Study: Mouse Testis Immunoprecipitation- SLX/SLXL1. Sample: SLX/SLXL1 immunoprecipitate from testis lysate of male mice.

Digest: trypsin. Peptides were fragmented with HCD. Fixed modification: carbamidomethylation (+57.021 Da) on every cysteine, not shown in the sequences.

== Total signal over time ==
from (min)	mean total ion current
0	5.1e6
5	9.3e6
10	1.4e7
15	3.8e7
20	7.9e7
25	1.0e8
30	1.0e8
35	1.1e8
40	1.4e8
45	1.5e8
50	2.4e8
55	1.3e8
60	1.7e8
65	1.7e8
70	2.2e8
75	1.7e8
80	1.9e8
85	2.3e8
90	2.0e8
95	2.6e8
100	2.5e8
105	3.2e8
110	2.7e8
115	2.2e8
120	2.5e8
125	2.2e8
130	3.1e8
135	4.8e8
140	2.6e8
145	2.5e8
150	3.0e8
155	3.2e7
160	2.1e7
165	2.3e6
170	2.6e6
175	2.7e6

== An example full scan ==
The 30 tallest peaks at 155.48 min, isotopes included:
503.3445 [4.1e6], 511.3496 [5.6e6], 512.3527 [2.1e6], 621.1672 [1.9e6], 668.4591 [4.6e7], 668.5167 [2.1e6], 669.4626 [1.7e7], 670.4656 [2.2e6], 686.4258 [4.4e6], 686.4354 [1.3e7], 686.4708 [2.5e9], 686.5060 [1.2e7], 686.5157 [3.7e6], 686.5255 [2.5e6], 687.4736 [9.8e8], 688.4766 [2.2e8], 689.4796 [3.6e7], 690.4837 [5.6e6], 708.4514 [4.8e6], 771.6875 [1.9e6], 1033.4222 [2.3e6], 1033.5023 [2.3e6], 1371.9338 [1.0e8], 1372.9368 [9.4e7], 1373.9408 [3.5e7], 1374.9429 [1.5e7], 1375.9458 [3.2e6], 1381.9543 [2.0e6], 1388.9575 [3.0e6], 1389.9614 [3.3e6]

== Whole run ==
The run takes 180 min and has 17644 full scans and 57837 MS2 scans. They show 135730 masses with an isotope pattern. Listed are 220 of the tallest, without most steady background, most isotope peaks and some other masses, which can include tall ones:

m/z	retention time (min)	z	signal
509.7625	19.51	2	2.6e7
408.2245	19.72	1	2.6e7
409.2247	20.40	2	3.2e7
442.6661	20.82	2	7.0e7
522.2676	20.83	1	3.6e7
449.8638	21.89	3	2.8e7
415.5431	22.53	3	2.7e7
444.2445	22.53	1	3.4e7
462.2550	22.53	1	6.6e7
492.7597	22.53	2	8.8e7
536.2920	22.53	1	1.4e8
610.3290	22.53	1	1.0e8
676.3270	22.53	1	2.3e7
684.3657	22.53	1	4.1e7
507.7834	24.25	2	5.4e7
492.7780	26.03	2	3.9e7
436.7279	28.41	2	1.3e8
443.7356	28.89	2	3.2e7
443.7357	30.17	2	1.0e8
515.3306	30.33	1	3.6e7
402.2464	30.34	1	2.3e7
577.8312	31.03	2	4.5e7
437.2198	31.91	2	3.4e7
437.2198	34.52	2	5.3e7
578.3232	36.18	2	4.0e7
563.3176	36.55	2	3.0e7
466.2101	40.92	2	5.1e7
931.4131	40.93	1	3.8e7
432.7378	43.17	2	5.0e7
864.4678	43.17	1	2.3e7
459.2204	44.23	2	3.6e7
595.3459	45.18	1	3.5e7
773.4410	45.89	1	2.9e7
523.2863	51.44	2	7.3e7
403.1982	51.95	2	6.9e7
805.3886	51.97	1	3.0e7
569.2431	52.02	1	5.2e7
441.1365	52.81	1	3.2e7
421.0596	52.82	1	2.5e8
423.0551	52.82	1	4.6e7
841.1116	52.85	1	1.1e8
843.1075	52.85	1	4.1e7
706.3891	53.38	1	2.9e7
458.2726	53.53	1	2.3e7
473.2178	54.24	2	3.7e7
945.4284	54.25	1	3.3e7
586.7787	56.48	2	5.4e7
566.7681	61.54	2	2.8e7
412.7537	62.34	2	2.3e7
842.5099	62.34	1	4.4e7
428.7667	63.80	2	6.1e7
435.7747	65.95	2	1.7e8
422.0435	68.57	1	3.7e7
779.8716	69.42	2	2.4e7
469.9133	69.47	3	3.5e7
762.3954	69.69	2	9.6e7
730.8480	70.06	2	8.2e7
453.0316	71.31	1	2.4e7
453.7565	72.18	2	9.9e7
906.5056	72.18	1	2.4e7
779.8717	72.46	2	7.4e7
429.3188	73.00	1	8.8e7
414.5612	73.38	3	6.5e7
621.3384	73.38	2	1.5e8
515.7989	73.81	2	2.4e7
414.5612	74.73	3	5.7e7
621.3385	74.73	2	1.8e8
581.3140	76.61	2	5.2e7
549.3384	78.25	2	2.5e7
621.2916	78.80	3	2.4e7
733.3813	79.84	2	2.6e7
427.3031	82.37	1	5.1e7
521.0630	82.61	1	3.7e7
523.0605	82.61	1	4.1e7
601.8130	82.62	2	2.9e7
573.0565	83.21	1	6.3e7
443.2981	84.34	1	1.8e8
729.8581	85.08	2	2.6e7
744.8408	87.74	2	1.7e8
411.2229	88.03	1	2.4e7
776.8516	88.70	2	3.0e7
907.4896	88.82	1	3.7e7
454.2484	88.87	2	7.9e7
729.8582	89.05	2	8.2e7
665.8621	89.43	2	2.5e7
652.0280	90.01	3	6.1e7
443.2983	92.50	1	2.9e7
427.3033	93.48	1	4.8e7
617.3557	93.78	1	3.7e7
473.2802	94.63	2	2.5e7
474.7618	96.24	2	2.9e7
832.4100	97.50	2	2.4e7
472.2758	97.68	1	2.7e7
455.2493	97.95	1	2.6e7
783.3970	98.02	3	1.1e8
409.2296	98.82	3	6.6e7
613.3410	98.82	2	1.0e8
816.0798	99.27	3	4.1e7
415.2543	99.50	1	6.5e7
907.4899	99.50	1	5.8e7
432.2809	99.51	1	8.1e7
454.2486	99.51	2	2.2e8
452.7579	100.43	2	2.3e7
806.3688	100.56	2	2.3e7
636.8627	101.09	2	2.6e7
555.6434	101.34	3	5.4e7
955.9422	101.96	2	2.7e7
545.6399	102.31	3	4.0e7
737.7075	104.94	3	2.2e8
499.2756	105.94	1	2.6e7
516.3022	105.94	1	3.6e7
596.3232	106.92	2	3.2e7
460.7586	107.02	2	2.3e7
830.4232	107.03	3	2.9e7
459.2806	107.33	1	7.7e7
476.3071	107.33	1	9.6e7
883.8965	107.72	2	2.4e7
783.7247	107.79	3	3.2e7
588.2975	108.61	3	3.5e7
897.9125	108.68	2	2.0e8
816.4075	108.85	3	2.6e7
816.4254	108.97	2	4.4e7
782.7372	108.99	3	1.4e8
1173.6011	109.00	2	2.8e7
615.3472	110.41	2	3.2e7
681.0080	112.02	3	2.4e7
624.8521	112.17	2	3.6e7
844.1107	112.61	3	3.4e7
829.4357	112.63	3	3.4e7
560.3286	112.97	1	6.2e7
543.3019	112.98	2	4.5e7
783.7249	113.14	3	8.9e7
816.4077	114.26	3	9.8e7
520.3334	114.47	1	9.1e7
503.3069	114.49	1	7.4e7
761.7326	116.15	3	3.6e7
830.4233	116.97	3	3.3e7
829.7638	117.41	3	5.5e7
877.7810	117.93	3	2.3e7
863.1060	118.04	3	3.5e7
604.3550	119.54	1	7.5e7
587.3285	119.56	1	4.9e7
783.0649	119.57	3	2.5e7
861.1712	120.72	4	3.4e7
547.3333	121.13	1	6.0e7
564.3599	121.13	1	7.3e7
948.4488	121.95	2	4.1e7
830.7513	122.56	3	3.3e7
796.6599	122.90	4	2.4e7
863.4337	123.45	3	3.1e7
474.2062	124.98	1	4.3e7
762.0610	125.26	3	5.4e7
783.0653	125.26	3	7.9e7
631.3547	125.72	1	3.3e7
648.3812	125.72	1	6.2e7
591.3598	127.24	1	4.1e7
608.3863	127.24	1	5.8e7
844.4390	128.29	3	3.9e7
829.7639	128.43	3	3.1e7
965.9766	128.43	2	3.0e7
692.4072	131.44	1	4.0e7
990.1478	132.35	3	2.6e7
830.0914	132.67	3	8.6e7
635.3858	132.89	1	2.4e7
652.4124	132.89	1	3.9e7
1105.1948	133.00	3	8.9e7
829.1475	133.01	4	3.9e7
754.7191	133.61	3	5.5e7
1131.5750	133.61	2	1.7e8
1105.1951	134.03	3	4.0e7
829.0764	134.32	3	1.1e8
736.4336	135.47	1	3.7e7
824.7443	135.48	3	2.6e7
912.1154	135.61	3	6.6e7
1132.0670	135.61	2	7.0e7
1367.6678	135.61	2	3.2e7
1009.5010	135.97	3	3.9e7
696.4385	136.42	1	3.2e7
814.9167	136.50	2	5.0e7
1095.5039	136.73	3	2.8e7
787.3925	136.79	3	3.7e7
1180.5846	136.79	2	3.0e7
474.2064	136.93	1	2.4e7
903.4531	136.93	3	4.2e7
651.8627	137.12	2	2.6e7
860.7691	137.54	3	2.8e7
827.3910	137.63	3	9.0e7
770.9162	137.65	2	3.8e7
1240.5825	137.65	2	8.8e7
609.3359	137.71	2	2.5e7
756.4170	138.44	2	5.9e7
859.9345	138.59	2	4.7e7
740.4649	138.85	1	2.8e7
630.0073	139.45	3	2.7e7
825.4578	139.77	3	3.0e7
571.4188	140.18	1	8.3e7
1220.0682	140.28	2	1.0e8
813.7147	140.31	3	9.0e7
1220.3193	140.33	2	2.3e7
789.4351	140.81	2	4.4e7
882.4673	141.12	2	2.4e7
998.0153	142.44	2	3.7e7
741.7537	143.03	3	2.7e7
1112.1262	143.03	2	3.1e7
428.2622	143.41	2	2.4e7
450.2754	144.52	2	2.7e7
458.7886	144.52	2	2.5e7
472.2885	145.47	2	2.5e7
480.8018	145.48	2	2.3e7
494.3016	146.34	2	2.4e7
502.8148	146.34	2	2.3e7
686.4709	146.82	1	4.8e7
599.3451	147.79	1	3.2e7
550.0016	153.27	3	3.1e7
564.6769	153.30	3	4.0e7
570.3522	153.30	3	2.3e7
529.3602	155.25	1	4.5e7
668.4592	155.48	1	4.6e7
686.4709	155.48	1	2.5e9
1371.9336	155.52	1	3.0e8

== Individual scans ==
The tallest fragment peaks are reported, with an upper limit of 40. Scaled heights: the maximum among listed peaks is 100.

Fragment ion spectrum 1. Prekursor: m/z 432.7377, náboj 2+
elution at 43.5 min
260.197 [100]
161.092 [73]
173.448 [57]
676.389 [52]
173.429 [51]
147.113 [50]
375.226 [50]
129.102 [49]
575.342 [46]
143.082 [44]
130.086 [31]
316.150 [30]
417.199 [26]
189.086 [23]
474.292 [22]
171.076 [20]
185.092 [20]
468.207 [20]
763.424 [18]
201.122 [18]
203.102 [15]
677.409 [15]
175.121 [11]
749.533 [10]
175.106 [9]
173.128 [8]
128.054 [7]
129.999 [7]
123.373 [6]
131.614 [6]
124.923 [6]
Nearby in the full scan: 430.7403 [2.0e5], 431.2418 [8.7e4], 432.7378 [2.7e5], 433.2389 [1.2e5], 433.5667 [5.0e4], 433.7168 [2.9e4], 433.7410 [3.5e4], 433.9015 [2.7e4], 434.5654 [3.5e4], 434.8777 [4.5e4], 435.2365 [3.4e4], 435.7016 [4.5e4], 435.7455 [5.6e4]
Peak labels: y1-H2O 129.102 | y1-NH3 130.086 | y1 147.113 | a2 161.092 | b2-H2O 171.076 | internal TV-CO 173.128 | internal TT-CO 175.106 | internal TT-H2O 185.092 | b2 189.086 | internal TV 201.122 | internal TT 203.102 | y2 260.197 | internal TVD 316.150 | y3 375.226 | internal TTVD 417.199 | y4 474.292 | y5 575.342 | y6 676.389 | y7 763.424
Top candidate: TSTTVDLK [very strong]

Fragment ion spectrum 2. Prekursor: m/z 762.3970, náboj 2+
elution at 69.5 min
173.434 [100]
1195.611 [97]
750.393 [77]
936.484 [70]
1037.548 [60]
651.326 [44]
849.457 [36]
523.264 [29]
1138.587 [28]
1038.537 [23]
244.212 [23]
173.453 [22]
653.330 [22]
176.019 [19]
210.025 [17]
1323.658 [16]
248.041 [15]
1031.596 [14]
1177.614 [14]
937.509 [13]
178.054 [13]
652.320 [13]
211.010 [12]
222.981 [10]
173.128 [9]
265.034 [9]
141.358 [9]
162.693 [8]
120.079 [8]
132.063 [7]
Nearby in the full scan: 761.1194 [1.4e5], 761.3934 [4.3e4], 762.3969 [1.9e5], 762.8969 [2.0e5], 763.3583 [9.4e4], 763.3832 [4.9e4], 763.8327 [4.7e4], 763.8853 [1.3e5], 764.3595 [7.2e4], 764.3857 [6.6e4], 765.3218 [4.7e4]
Peak labels: Imm-F 120.079 | a2 173.128 | y4 523.264 | y5 651.326 | y12-H2O^2+ 653.330 | y6 750.393 | y7 849.457 | y8 936.484 | y9 1037.548 | y10 1138.587 | y11-H2O 1177.614 | y11 1195.611 | y12 1323.658
Top candidate: VTQGTTSVVQSFNR [very strong]

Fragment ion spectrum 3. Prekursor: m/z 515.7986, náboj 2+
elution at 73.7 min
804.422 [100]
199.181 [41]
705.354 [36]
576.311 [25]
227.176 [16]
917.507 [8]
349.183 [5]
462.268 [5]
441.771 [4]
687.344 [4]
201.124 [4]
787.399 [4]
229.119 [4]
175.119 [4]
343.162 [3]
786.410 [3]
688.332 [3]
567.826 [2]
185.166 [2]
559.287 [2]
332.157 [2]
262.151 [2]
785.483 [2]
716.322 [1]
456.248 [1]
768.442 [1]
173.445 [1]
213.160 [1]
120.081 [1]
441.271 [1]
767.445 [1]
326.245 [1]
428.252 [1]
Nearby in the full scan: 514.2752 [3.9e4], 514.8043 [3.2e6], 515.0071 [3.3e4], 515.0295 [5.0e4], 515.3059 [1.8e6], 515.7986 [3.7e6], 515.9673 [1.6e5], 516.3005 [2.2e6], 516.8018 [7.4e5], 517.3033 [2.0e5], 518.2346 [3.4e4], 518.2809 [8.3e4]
Peak labels: y1 175.119 | internal IV-CO 185.166 | a2 199.181 | internal LS 201.124 | internal IV 213.160 | b2 227.176 | internal VE 229.119 | y2 262.151 | b3 326.245 | y3-NH3 332.157 | internal VEN 343.162 | y3 349.183 | internal IVEN 456.248 | y4 462.268 | y5-NH3 559.287 | y5 576.311 | y6-H2O 687.344 | y6-NH3 688.332 | y6 705.354 | y7-H2O 786.410 | y7-NH3 787.399 | y7 804.422 | y8 917.507
Top candidate: LIVENLSSR [very strong]
Protein: Serine/arginine-rich splicing factor 6 (Srsf6, Q3TWW8) (or a close relative)

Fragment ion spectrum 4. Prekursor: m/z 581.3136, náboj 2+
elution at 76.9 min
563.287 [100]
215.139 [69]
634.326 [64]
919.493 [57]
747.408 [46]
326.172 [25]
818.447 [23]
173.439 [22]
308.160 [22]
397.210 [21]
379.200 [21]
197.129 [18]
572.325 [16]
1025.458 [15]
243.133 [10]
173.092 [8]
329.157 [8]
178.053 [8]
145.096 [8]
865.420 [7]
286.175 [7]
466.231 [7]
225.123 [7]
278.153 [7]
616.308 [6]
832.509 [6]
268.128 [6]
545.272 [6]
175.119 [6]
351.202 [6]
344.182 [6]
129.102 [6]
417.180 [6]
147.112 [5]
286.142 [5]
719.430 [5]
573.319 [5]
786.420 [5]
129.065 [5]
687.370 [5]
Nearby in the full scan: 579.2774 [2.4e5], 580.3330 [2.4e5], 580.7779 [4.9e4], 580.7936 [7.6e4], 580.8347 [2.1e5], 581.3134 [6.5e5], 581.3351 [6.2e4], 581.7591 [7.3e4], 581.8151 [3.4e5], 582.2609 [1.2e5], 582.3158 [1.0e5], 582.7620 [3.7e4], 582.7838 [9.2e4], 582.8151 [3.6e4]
Peak labels: y1-H2O 129.102 | internal TA-CO 145.096 | y1 147.112 | internal TA 173.092 | a2 215.139 | b2-H2O 225.123 | b2 243.133 | internal PST-H2O 268.128 | y2 278.153 | internal PST 286.142 | internal ITA 286.175 | b3-H2O 326.172 | b3 344.182 | y3 379.200 | b4-H2O 397.210 | internal PSTM 417.180 | y4 466.231 | y5-H2O 545.272 | y5 563.287 | y6-H2O 616.308 | y6 634.326 | y7 747.408 | y8 818.447 | y9 919.493
Top candidate: EITALAPSTMK [very strong]
Protein: Actin, cytoplasmic 2 (Actg1, P63260) (or a close relative)

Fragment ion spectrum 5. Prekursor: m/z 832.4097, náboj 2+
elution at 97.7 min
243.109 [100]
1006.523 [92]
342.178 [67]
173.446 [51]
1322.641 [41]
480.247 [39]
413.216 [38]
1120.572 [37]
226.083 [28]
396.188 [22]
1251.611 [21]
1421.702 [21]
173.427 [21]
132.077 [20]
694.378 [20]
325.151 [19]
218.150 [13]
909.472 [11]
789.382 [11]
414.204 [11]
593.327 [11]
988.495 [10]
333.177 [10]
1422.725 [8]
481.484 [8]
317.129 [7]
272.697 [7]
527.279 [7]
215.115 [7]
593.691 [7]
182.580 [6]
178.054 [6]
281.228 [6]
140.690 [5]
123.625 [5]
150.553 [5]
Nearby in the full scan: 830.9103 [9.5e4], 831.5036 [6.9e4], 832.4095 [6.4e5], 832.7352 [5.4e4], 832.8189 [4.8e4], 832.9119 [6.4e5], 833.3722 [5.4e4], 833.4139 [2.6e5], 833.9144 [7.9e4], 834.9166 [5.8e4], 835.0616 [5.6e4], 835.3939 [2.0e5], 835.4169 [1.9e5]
Peak labels: a2 215.115 | y2 218.150 | b2-NH3 226.083 | b2 243.109 | internal AMN 317.129 | b3-NH3 325.151 | y3 333.177 | b3 342.178 | b4-NH3 396.188 | b4 413.216 | y4 480.247 | y5 593.327 | y6 694.378 | y8 909.472 | y9 1006.523 | y10 1120.572 | y11 1251.611 | y12 1322.641 | y13 1421.702
Top candidate: NQVAMNPTNTIFDAK [very strong]
Protein: Heat shock-related 70 kDa protein 2 (Hspa2, P17156)

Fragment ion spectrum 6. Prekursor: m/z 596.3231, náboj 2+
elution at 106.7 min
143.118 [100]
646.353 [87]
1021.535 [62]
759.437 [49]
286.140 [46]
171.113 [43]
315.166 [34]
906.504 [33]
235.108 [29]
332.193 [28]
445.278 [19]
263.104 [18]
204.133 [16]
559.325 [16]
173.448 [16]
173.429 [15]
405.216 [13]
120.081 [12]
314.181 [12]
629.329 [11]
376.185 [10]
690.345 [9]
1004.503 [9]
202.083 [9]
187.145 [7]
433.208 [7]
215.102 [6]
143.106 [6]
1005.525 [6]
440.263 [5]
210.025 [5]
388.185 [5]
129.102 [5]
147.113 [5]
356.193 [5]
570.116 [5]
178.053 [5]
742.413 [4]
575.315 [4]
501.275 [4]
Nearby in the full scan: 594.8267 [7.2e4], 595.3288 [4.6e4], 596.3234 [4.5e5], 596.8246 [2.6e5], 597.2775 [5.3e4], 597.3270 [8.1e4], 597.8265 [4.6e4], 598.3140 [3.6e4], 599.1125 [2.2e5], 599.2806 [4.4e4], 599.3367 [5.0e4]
Peak labels: Imm-F 120.081 | y1-H2O 129.102 | a2 143.118 | y1 147.113 | b2 171.113 | internal SN 202.083 | y2 204.133 | internal VD 215.102 | internal DF-CO 235.108 | internal DF 263.104 | b3 286.140 | y3-H2O 314.181 | y3-NH3 315.166 | y3 332.193 | internal NLQ 356.193 | internal DFL 376.185 | a4 405.216 | b4 433.208 | y4 445.278 | y5 559.325 | y6-NH3 629.329 | y6 646.353 | y7-NH3 742.413 | y7 759.437 | y8 906.504 | y9-NH3 1004.503 | y9 1021.535
Top candidate: AVDFLSNLQGK [very strong]
Protein: Tudor domain-containing protein 6 (Tdrd6, P61407)

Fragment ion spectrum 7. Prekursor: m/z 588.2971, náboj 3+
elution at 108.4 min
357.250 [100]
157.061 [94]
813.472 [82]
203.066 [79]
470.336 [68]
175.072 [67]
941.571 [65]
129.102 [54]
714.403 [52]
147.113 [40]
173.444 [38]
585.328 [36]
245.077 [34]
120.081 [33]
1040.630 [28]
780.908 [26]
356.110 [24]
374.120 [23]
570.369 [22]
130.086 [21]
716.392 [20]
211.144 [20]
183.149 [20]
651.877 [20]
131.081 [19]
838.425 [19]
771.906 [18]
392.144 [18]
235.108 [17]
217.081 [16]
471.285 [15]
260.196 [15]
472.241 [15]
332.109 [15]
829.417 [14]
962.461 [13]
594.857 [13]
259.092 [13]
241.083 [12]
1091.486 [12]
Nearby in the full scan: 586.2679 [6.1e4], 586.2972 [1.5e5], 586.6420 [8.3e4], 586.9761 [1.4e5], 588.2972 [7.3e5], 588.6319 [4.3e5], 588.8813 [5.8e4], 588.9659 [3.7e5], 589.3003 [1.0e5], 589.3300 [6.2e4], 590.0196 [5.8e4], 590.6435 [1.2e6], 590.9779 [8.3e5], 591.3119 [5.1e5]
Peak labels: Imm-F 120.081 | y1-H2O 129.102 | y1-NH3 130.086 | y1 147.113 | a2 175.072 | internal LP-CO 183.149 | b2 203.066 | internal LP 211.144 | internal DE-CO 217.081 | internal EE-H2O 241.083 | internal DE 245.077 | internal EE 259.092 | y2 260.196 | b3 332.109 | internal DEE-H2O 356.110 | y3 357.250 | internal DEE 374.120 | internal EDF 392.144 | y4 470.336 | y8^2+ 471.285 | internal KVED 472.241 | y11^2+ 651.877 | y6 714.403 | y12^2+ 716.392 | y13-H2O^2+ 771.906 | y13^2+ 780.908 | y7 813.472 | y14-H2O^2+ 829.417 | y14^2+ 838.425 | y8 941.571 | y9 1040.630
Top candidate: SDEEDFVKVEDLPLK [very strong]
Protein: Pericentriolar material 1 protein (Pcm1, Q9R0L6)

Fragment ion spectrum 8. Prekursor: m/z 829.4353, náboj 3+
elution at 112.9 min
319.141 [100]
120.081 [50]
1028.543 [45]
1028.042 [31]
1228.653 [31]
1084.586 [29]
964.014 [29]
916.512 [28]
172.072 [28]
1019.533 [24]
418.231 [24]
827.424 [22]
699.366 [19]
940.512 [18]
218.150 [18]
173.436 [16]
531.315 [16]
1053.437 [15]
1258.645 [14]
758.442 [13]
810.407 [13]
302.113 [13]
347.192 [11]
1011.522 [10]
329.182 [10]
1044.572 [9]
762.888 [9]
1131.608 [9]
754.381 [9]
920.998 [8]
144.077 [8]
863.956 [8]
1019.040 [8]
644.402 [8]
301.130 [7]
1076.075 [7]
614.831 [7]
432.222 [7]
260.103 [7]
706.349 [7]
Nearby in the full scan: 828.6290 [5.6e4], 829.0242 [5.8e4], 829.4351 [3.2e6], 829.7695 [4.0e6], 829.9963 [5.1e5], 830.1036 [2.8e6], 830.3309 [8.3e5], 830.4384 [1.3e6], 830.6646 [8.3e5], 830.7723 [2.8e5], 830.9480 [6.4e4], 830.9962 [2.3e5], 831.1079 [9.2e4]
Peak labels: Imm-F 120.081 | y2 218.150 | b8-H2O^2+ 418.231 | y11^2+ 614.831 | b7 754.381 | y9-NH3 1011.522 | y9 1028.543 | y11 1228.653 | b11 1258.645
Top candidate: AHVFDLAVNKYEAICNQPVVAK [weak]
Protein: Dynein axonemal intermediate chain 1 (Dnai1, Q8C0M8), if the peptide is right

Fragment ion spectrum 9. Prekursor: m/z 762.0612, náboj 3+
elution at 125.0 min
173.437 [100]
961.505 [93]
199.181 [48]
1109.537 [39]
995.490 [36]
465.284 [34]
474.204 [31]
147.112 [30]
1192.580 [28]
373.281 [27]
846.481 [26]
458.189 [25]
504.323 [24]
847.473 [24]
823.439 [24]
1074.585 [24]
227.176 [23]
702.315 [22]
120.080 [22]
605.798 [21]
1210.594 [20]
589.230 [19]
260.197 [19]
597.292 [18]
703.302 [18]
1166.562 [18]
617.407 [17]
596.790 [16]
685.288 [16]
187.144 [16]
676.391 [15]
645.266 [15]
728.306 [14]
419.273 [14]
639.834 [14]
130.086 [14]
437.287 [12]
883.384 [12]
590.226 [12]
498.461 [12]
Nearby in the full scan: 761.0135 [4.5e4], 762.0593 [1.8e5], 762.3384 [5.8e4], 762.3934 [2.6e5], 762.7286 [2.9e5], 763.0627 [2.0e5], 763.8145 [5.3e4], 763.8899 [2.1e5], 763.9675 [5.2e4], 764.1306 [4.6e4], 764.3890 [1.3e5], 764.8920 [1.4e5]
Peak labels: Imm-F 120.080 | y1-NH3 130.086 | y1 147.112 | y3^2+ 187.144 | a2 199.181 | b2 227.176 | y2 260.197 | y3 373.281 | a4 437.287 | internal LDND 458.189 | b4 465.284 | internal NDIM 474.204 | y4 504.323 | b11-H2O^2+ 596.790 | b11-NH3^2+ 597.292 | b11^2+ 605.798 | y5 617.407 | internal PNFN[Deamidated]GN 645.266 | b7 823.439 | y7 846.481 | y8 961.505 | b9 995.490 | y9 1074.585 | b10 1109.537 | b11-H2O 1192.580 | b11 1210.594
Top candidate: IITHPNFN[Deamidated]GNTLDNDIMLIK [strong]; else IITHPNFNGN[Deamidated]TLDNDIMLIK [very weak]
Protein: Trypsin (P00761, Sus scrofa), a common contaminant

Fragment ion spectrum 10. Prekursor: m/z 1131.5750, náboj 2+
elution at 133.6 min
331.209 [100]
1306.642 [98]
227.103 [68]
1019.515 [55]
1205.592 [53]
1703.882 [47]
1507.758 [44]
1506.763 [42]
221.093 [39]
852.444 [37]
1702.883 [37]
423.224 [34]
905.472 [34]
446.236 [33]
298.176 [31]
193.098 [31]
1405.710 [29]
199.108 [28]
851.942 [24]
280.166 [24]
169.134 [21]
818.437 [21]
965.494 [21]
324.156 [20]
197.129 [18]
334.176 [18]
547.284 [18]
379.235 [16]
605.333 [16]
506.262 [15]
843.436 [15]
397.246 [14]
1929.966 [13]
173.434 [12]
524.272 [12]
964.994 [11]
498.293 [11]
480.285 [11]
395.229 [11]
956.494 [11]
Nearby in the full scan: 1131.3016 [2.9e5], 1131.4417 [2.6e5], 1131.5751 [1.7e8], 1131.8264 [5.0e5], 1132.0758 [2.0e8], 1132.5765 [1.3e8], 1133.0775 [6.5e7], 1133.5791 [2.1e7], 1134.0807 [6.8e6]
Peak labels: internal PV-CO 169.134 | a2 193.098 | internal PV 197.129 | internal PE-CO 199.108 | b2 221.093 | internal PE 227.103 | internal PVT-H2O 280.166 | internal PVT 298.176 | internal PEP 324.156 | y3 331.209 | b3 334.176 | internal PVTV 397.246 | internal PEPV 423.224 | y4 446.236 | internal PVTVT 498.293 | internal PEPVT 524.272 | y5 547.284 | y8 818.437 | y16-NH3^2+ 843.436 | y16^2+ 851.942 | y16^2+ M+1 852.444 | y9 905.472 | y18^2+ 964.994 | y18^2+ M+1 965.494 | y10 1019.515 | y11 1205.592 | y12 1306.642 | y13 1405.710 | y14 1506.763 | y14 M+1 1507.758 | y16 1702.883 | y16 M+1 1703.882
Top candidate: GYLPEPVTVTWNSGTLTN[Deamidated]GVR [very strong]

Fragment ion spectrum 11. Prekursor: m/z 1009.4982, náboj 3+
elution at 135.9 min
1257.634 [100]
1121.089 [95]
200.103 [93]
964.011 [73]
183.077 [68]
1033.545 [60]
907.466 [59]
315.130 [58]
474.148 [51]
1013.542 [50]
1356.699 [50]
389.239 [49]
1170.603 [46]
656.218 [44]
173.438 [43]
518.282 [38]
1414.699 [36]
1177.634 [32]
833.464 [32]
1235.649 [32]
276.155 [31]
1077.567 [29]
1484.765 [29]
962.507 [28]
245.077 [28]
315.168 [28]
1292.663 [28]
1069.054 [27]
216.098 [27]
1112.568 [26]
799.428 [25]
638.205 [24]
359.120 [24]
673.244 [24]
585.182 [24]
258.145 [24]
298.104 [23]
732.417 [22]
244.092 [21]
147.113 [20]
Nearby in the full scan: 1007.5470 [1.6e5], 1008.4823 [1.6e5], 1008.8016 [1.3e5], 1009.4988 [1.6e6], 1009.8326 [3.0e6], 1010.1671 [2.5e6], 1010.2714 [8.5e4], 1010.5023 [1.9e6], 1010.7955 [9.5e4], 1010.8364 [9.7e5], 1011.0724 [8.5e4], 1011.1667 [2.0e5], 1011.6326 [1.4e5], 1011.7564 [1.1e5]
Peak labels: y1 147.113 | b2-NH3 183.077 | b2 200.103 | internal SQ 216.098 | internal QD 244.092 | internal DE 245.077 | y2-H2O 258.145 | y2 276.155 | b3-NH3 298.104 | b3 315.130 | internal SQV 315.168 | internal DEN 359.120 | y3 389.239 | internal DEND 474.148 | y4 518.282 | b6-NH3 656.218 | b6 673.244 | y6 732.417 | y14^2+ 799.428 | y7 833.464 | y16^2+ 907.466 | y8 962.507 | y17^2+ 964.011 | y18^2+ 1013.542 | y9 1033.545 | y19-NH3^2+ 1069.054 | y19^2+ 1077.567 | y20-NH3^2+ 1112.568 | y20^2+ 1121.089 | y10 1170.603 | y21^2+ 1177.634 | y11 1257.634 | y12 1356.699 | y13 1484.765
Top candidate: AQDENDLSQVLSELQVSHAETTLELEK [very strong]
Protein: X-linked retinitis pigmentosa GTPase regulator-interacting protein 1 (Rpgrip1, Q9EPQ2)

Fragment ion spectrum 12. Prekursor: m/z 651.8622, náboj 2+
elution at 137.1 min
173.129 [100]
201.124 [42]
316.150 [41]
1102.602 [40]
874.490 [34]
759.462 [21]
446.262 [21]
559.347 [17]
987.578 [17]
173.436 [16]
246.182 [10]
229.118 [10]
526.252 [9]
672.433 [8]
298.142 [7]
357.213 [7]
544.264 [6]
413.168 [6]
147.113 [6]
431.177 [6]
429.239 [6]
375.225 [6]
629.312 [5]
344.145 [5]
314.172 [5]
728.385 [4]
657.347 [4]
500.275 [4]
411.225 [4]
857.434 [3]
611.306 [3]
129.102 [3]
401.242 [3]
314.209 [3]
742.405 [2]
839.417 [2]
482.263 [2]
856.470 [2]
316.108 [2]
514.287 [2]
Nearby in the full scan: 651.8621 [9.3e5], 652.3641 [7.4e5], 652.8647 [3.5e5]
Peak labels: y1-H2O 129.102 | y1 147.113 | a2 173.129 | b2 201.124 | internal LD 229.118 | y2 246.182 | b3-H2O 298.142 | internal IAE 314.172 | internal SII 314.209 | b3 316.150 | internal DLD 344.145 | y3-H2O 357.213 | y3 375.225 | a4 401.242 | b4-H2O 411.225 | b4 429.239 | internal DLDS 431.177 | y4 446.262 | b5-H2O 526.252 | b5 544.264 | y5 559.347 | y6 672.433 | y7 759.462 | y8 874.490 | y9 987.578 | y10 1102.602
Top candidate: SLDLDSIIAEVK [very strong]
Protein: Keratin, type II cytoskeletal 1 (KRT1, P04264, Homo sapiens) (or a close relative), a common contaminant

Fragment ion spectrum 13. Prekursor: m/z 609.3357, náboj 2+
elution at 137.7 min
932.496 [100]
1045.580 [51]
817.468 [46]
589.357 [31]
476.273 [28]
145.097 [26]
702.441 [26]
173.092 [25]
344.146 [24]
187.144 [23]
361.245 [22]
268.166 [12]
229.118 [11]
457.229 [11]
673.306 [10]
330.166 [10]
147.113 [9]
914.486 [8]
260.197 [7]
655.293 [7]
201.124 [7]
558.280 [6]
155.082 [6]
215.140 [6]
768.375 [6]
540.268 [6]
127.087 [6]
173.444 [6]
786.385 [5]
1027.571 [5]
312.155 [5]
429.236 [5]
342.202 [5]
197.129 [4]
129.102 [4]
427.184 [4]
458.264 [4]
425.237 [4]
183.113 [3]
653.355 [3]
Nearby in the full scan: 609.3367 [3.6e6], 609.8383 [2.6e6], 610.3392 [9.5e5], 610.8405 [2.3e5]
Peak labels: y1-H2O 129.102 | a2 145.097 | y1 147.113 | b2-H2O 155.082 | b2 173.092 | internal TL-CO 187.144 | internal TL-H2O 197.129 | internal LD-CO 201.124 | internal TL 215.140 | internal LD 229.118 | y2 260.197 | b3-H2O 268.166 | internal TLD-H2O 312.155 | internal TLD 330.166 | internal DLL 342.202 | internal LDD 344.146 | y3 361.245 | internal LDDL 457.229 | y4-H2O 458.264 | y4 476.273 | y5 589.357 | y6 702.441 | y7 817.468 | y8-H2O 914.486 | y8 932.496 | y9-H2O 1027.571 | y9 1045.580
Top candidate: ATLDDLLDTLK [very strong]
Protein: Centrosomal protein of 131 kDa (Cep131, Q62036)

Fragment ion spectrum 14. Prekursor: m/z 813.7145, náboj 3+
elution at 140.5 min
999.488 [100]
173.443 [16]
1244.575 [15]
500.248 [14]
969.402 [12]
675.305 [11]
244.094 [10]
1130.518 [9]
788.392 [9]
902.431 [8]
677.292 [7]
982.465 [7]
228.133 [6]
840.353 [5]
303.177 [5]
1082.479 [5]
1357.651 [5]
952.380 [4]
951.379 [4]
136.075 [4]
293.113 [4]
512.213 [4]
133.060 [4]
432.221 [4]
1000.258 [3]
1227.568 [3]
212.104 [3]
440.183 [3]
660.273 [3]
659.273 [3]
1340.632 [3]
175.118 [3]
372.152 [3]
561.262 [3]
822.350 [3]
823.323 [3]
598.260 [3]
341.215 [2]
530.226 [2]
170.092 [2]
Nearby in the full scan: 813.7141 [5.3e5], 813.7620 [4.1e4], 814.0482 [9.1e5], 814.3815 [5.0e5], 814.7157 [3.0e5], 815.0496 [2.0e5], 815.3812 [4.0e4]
Peak labels: Imm-Y 136.075 | y1 175.118 | internal PN 212.104 | internal LN 228.133 | b2 244.094 | internal YE 293.113 | y2 303.177 | b3 372.152 | y3 432.221 | internal FYE 440.183 | y8^2+ 500.248 | b5-H2O 512.213 | b5 530.226 | y4 561.262 | b6-H2O 659.273 | b6-NH3 660.273 | y5 675.305 | b6 677.292 | y6 788.392 | b7-H2O 822.350 | b7-NH3 823.323 | b7 840.353 | y7 902.431 | b8-H2O 951.379 | b8-NH3 952.380 | b8 969.402 | y8-NH3 982.465 | y8 999.488 | b9 1082.479 | y9 1130.518 | y10 1244.575 | y11-NH3 1340.632 | y11 1357.651
Top candidate: DQQSAFYEILNMPNLNEEQR [very strong]
Protein: Immunoglobulin G-binding protein A (spa, P38507, Staphylococcus aureus), a common contaminant

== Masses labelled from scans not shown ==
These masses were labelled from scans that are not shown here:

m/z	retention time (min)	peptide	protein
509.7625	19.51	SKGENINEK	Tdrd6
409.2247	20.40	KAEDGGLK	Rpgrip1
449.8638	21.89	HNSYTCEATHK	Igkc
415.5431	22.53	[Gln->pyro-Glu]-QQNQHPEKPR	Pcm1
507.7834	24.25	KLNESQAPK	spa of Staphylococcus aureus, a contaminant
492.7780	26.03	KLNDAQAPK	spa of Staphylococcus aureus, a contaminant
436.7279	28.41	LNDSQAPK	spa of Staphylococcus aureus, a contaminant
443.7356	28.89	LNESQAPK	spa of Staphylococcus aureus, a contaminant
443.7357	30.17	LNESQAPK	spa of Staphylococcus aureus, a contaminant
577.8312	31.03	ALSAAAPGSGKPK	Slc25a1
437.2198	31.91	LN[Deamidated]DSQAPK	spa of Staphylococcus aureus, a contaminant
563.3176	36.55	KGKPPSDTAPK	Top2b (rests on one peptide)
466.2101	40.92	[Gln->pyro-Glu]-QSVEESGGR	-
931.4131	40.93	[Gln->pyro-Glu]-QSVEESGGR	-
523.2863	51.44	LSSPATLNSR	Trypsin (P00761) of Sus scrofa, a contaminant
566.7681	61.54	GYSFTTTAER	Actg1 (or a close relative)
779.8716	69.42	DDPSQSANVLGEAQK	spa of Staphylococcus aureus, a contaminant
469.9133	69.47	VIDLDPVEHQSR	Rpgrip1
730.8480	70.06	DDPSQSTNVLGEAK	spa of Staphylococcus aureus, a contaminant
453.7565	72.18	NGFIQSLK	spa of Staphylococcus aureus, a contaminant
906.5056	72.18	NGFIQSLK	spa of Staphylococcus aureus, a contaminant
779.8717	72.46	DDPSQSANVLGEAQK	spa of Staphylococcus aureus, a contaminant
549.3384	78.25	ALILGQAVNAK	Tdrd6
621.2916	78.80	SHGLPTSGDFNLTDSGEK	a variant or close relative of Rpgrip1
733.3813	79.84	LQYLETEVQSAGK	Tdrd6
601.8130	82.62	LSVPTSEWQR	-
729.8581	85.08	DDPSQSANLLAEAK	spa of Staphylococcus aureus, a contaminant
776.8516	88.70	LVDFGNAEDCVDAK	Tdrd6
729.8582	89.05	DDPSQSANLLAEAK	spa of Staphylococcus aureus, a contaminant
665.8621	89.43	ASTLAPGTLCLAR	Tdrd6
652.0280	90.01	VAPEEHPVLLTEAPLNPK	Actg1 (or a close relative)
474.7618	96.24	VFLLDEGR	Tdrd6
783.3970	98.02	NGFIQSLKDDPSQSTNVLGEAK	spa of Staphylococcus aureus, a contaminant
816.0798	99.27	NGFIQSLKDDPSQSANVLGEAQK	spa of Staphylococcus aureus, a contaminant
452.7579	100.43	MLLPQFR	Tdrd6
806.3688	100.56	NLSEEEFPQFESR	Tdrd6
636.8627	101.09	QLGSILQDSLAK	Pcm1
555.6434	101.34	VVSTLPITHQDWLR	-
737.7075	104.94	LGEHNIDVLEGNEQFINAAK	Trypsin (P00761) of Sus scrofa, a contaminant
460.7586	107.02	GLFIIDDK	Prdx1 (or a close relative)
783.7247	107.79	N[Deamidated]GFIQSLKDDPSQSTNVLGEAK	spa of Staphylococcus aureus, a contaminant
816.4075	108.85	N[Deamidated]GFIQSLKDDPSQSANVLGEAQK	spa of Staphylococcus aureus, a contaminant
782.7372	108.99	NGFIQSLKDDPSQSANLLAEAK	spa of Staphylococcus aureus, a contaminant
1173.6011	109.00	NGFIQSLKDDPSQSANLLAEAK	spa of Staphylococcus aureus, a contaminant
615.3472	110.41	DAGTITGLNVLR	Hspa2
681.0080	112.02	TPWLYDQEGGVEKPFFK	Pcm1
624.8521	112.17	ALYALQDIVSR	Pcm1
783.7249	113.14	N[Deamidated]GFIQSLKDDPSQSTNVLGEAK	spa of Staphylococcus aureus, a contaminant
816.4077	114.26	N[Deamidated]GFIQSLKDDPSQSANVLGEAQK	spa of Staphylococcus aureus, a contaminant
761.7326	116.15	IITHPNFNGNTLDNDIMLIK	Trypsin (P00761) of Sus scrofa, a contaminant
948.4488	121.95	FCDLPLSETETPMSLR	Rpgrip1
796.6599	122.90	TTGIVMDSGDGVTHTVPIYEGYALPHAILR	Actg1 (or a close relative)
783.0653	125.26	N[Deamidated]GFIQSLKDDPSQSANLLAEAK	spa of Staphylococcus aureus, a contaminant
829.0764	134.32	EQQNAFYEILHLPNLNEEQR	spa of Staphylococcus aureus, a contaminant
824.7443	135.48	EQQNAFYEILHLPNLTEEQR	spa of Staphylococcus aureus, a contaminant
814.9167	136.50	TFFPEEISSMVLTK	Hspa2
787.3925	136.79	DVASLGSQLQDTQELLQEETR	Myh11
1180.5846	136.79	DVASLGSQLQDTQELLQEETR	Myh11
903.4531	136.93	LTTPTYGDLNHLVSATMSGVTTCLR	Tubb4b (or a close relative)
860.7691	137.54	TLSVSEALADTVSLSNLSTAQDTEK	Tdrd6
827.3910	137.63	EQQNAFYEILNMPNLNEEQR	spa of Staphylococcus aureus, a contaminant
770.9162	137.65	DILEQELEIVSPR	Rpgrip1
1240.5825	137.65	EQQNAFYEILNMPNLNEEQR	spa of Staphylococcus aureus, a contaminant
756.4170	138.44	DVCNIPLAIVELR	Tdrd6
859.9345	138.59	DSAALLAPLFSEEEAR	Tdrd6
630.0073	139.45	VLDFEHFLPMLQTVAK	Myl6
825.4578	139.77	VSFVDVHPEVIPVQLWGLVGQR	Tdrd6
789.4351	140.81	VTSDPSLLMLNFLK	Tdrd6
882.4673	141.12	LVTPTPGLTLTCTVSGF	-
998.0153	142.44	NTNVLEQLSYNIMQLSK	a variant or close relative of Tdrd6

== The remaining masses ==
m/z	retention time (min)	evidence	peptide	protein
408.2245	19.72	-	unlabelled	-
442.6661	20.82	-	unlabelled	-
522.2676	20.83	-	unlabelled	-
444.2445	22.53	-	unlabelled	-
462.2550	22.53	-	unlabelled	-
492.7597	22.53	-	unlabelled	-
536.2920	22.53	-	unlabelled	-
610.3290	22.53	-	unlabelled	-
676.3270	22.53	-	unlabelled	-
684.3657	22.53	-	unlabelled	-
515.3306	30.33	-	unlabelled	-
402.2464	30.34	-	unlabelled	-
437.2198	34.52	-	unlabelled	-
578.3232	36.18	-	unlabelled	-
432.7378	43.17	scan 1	TSTTVDLK	-
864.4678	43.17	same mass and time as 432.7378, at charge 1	TSTTVDLK	-
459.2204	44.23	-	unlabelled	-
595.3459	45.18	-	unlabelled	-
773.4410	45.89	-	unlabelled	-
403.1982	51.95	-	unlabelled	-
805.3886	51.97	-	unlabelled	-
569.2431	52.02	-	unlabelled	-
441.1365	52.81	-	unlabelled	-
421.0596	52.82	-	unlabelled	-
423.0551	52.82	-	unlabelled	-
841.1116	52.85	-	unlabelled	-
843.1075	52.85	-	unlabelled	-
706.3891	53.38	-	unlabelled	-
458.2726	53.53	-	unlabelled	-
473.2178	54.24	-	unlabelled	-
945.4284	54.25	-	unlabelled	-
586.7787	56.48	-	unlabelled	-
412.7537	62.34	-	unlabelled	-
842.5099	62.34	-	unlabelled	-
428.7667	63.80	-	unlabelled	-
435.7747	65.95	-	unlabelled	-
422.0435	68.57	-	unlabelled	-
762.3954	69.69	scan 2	VTQGTTSVVQSFNR	-
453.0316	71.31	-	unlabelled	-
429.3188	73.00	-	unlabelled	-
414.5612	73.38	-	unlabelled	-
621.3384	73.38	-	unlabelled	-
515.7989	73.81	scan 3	LIVENLSSR	Srsf6 (or a close relative)
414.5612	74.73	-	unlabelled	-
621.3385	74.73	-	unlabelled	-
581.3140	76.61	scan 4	EITALAPSTMK	Actg1 (or a close relative)
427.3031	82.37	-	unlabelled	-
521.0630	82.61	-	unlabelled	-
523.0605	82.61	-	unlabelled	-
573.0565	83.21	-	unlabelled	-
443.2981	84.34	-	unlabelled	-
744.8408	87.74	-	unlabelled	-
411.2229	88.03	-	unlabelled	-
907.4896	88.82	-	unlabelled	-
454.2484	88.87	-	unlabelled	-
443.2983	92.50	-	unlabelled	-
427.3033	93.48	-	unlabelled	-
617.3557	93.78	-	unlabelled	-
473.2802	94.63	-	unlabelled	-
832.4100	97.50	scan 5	NQVAMNPTNTIFDAK	Hspa2
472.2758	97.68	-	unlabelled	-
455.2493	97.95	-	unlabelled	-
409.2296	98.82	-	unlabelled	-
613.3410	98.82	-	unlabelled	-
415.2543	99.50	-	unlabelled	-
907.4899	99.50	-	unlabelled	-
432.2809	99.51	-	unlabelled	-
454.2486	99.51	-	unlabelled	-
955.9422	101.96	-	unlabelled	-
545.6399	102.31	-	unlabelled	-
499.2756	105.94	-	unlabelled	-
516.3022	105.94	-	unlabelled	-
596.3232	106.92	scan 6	AVDFLSNLQGK	Tdrd6
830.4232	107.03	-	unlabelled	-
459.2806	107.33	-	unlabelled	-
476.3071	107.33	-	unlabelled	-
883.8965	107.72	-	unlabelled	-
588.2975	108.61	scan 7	SDEEDFVKVEDLPLK	Pcm1
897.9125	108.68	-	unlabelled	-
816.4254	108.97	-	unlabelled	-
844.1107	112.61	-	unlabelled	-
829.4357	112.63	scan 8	AHVFDLAVNKYEAICNQPVVAK (uncertain)	Dnai1, if the peptide is right
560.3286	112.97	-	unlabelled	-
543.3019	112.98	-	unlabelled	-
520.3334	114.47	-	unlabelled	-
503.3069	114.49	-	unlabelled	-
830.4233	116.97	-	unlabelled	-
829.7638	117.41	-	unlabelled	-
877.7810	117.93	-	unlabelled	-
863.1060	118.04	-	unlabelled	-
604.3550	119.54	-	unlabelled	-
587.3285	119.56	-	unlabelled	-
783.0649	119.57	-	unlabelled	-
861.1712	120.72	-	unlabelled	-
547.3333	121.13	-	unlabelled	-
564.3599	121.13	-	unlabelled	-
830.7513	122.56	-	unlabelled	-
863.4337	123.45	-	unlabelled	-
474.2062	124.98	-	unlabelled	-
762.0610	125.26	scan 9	IITHPNFN[Deamidated]GNTLDNDIMLIK (site uncertain)	Trypsin (P00761) of Sus scrofa, a contaminant
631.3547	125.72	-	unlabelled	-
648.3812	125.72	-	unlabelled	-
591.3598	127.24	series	likely a PEG-type polymer or detergent, one of a series 44.026 Da apart in neutral mass	-
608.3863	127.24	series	likely a PEG-type polymer or detergent, one of a series 44.026 Da apart in neutral mass	-
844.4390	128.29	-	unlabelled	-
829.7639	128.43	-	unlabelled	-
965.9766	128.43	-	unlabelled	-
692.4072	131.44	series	likely a PEG-type polymer or detergent, one of a series 44.026 Da apart in neutral mass	-
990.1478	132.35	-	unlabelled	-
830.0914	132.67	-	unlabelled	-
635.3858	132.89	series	likely a PEG-type polymer or detergent, one of a series 44.026 Da apart in neutral mass	-
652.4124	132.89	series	likely a PEG-type polymer or detergent, one of a series 44.026 Da apart in neutral mass	-
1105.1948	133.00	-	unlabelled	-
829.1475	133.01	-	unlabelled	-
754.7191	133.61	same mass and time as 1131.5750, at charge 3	GYLPEPVTVTWNSGTLTN[Deamidated]GVR	-
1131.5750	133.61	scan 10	GYLPEPVTVTWNSGTLTN[Deamidated]GVR	-
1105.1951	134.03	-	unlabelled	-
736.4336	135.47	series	likely a PEG-type polymer or detergent, one of a series 44.026 Da apart in neutral mass	-
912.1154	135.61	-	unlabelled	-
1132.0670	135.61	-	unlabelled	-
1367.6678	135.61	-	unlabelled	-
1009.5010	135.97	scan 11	AQDENDLSQVLSELQVSHAETTLELEK	Rpgrip1
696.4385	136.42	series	likely a PEG-type polymer or detergent, one of a series 44.026 Da apart in neutral mass	-
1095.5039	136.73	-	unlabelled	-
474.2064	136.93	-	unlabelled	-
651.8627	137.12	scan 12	SLDLDSIIAEVK	KRT1 of Homo sapiens (or a close relative), a contaminant
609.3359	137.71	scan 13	ATLDDLLDTLK	Cep131
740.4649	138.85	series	likely a PEG-type polymer or detergent, one of a series 44.026 Da apart in neutral mass	-
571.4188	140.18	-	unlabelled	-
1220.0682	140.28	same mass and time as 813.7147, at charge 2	DQQSAFYEILNMPNLNEEQR	spa of Staphylococcus aureus, a contaminant
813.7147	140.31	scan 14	DQQSAFYEILNMPNLNEEQR	spa of Staphylococcus aureus, a contaminant
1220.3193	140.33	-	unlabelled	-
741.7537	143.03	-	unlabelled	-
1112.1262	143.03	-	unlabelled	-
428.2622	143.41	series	likely a PEG-type polymer or detergent, one of a series 44.026 Da apart in neutral mass	-
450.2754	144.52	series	likely a PEG-type polymer or detergent, one of a series 44.026 Da apart in neutral mass	-
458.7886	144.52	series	likely a PEG-type polymer or detergent, one of a series 44.026 Da apart in neutral mass	-
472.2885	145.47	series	likely a PEG-type polymer or detergent, one of a series 44.026 Da apart in neutral mass	-
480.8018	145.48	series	likely a PEG-type polymer or detergent, one of a series 44.026 Da apart in neutral mass	-
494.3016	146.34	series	likely a PEG-type polymer or detergent, one of a series 44.026 Da apart in neutral mass	-
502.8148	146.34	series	likely a PEG-type polymer or detergent, one of a series 44.026 Da apart in neutral mass	-
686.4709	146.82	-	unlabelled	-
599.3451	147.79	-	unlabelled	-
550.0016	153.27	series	likely a PEG-type polymer or detergent, one of a series 44.026 Da apart in neutral mass	-
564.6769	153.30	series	likely a PEG-type polymer or detergent, one of a series 44.026 Da apart in neutral mass	-
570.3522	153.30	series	likely a PEG-type polymer or detergent, one of a series 44.026 Da apart in neutral mass	-
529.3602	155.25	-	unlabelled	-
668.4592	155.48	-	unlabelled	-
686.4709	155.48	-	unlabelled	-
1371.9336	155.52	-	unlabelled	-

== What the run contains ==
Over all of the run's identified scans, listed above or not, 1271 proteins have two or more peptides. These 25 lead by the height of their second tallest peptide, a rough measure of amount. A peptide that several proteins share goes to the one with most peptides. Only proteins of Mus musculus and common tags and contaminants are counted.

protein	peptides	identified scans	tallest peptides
Trypsin (P00761, Sus scrofa), a common contaminant	18	45	2.6e8 2.2e8 7.3e7
Immunoglobulin G-binding protein A (spa, P38507, Staphylococcus aureus), a common contaminant	72	221	1.4e8 1.3e8 1.1e8
Actin, cytoplasmic 2 (Actg1, P63260)	25	54	6.1e7 5.2e7 4.6e7
Tudor domain-containing protein 6 (Tdrd6, P61407)	174	308	5.9e7 4.7e7 4.4e7
X-linked retinitis pigmentosa GTPase regulator-interacting protein 1 (Rpgrip1, Q9EPQ2)	53	95	4.1e7 3.9e7 3.8e7
Pericentriolar material 1 protein (Pcm1, Q9R0L6)	148	245	3.6e7 3.5e7 2.7e7
Heat shock-related 70 kDa protein 2 (Hspa2, P17156)	41	85	5.0e7 3.2e7 2.7e7
Ig gamma-3 chain C region (P03987)	15	39	4.9e7 2.2e7 1.4e7
Immunoglobulin kappa constant (Igkc, P01837)	8	26	2.8e7 2.0e7 3.7e6
Myosin-11 (Myh11, O08638)	152	205	3.7e7 1.9e7 1.5e7
Peroxiredoxin-1 (Prdx1, P35700)	18	27	2.3e7 1.9e7 1.4e7
Myosin light polypeptide 6 (Myl6, Q60605)	13	19	2.7e7 1.9e7 1.2e7
Tubulin beta-4B chain (Tubb4b, P68372)	33	78	4.2e7 1.5e7 1.4e7
Serine/arginine-rich splicing factor 1 (Srsf1, Q6PDM2)	20	48	1.7e7 1.5e7 8.9e6
Y-box-binding protein 2 (Ybx2, Q9Z2C8)	27	52	1.7e7 1.4e7 9.7e6
Calmodulin-1 (Calm1, P0DP26)	12	16	1.6e7 1.4e7 6.9e6
Keratin, type II cytoskeletal 1 (KRT1, P04264, Homo sapiens), a common contaminant	30	40	2.6e7 1.3e7 7.4e6
Afadin- and alpha-actinin-binding protein (Ssx2ip, Q8VC66)	47	58	1.7e7 1.2e7 1.0e7
Peroxiredoxin-4 (Prdx4, O08807)	8	14	1.8e7 1.2e7 7.4e6
Serine/arginine-rich splicing factor 7 (Srsf7, Q8BL97)	10	13	1.3e7 1.2e7 8.9e6
X-linked retinitis pigmentosa GTPase regulator (Rpgr, Q9R0X5)	47	60	1.2e7 1.1e7 9.1e6
Immunoglobulin heavy constant mu (Ighm, P01872)	18	23	1.1e7 1.1e7 8.2e6
Serine/arginine-rich splicing factor 2 (Srsf2, Q62093)	7	14	1.6e7 1.1e7 9.8e6
Myosin regulatory light chain 12B (Myl12b, Q3THE2)	13	17	1.2e7 1.0e7 1.0e7
14-3-3 protein epsilon (Ywhae, P62259)	18	20	1.5e7 9.8e6 7.9e6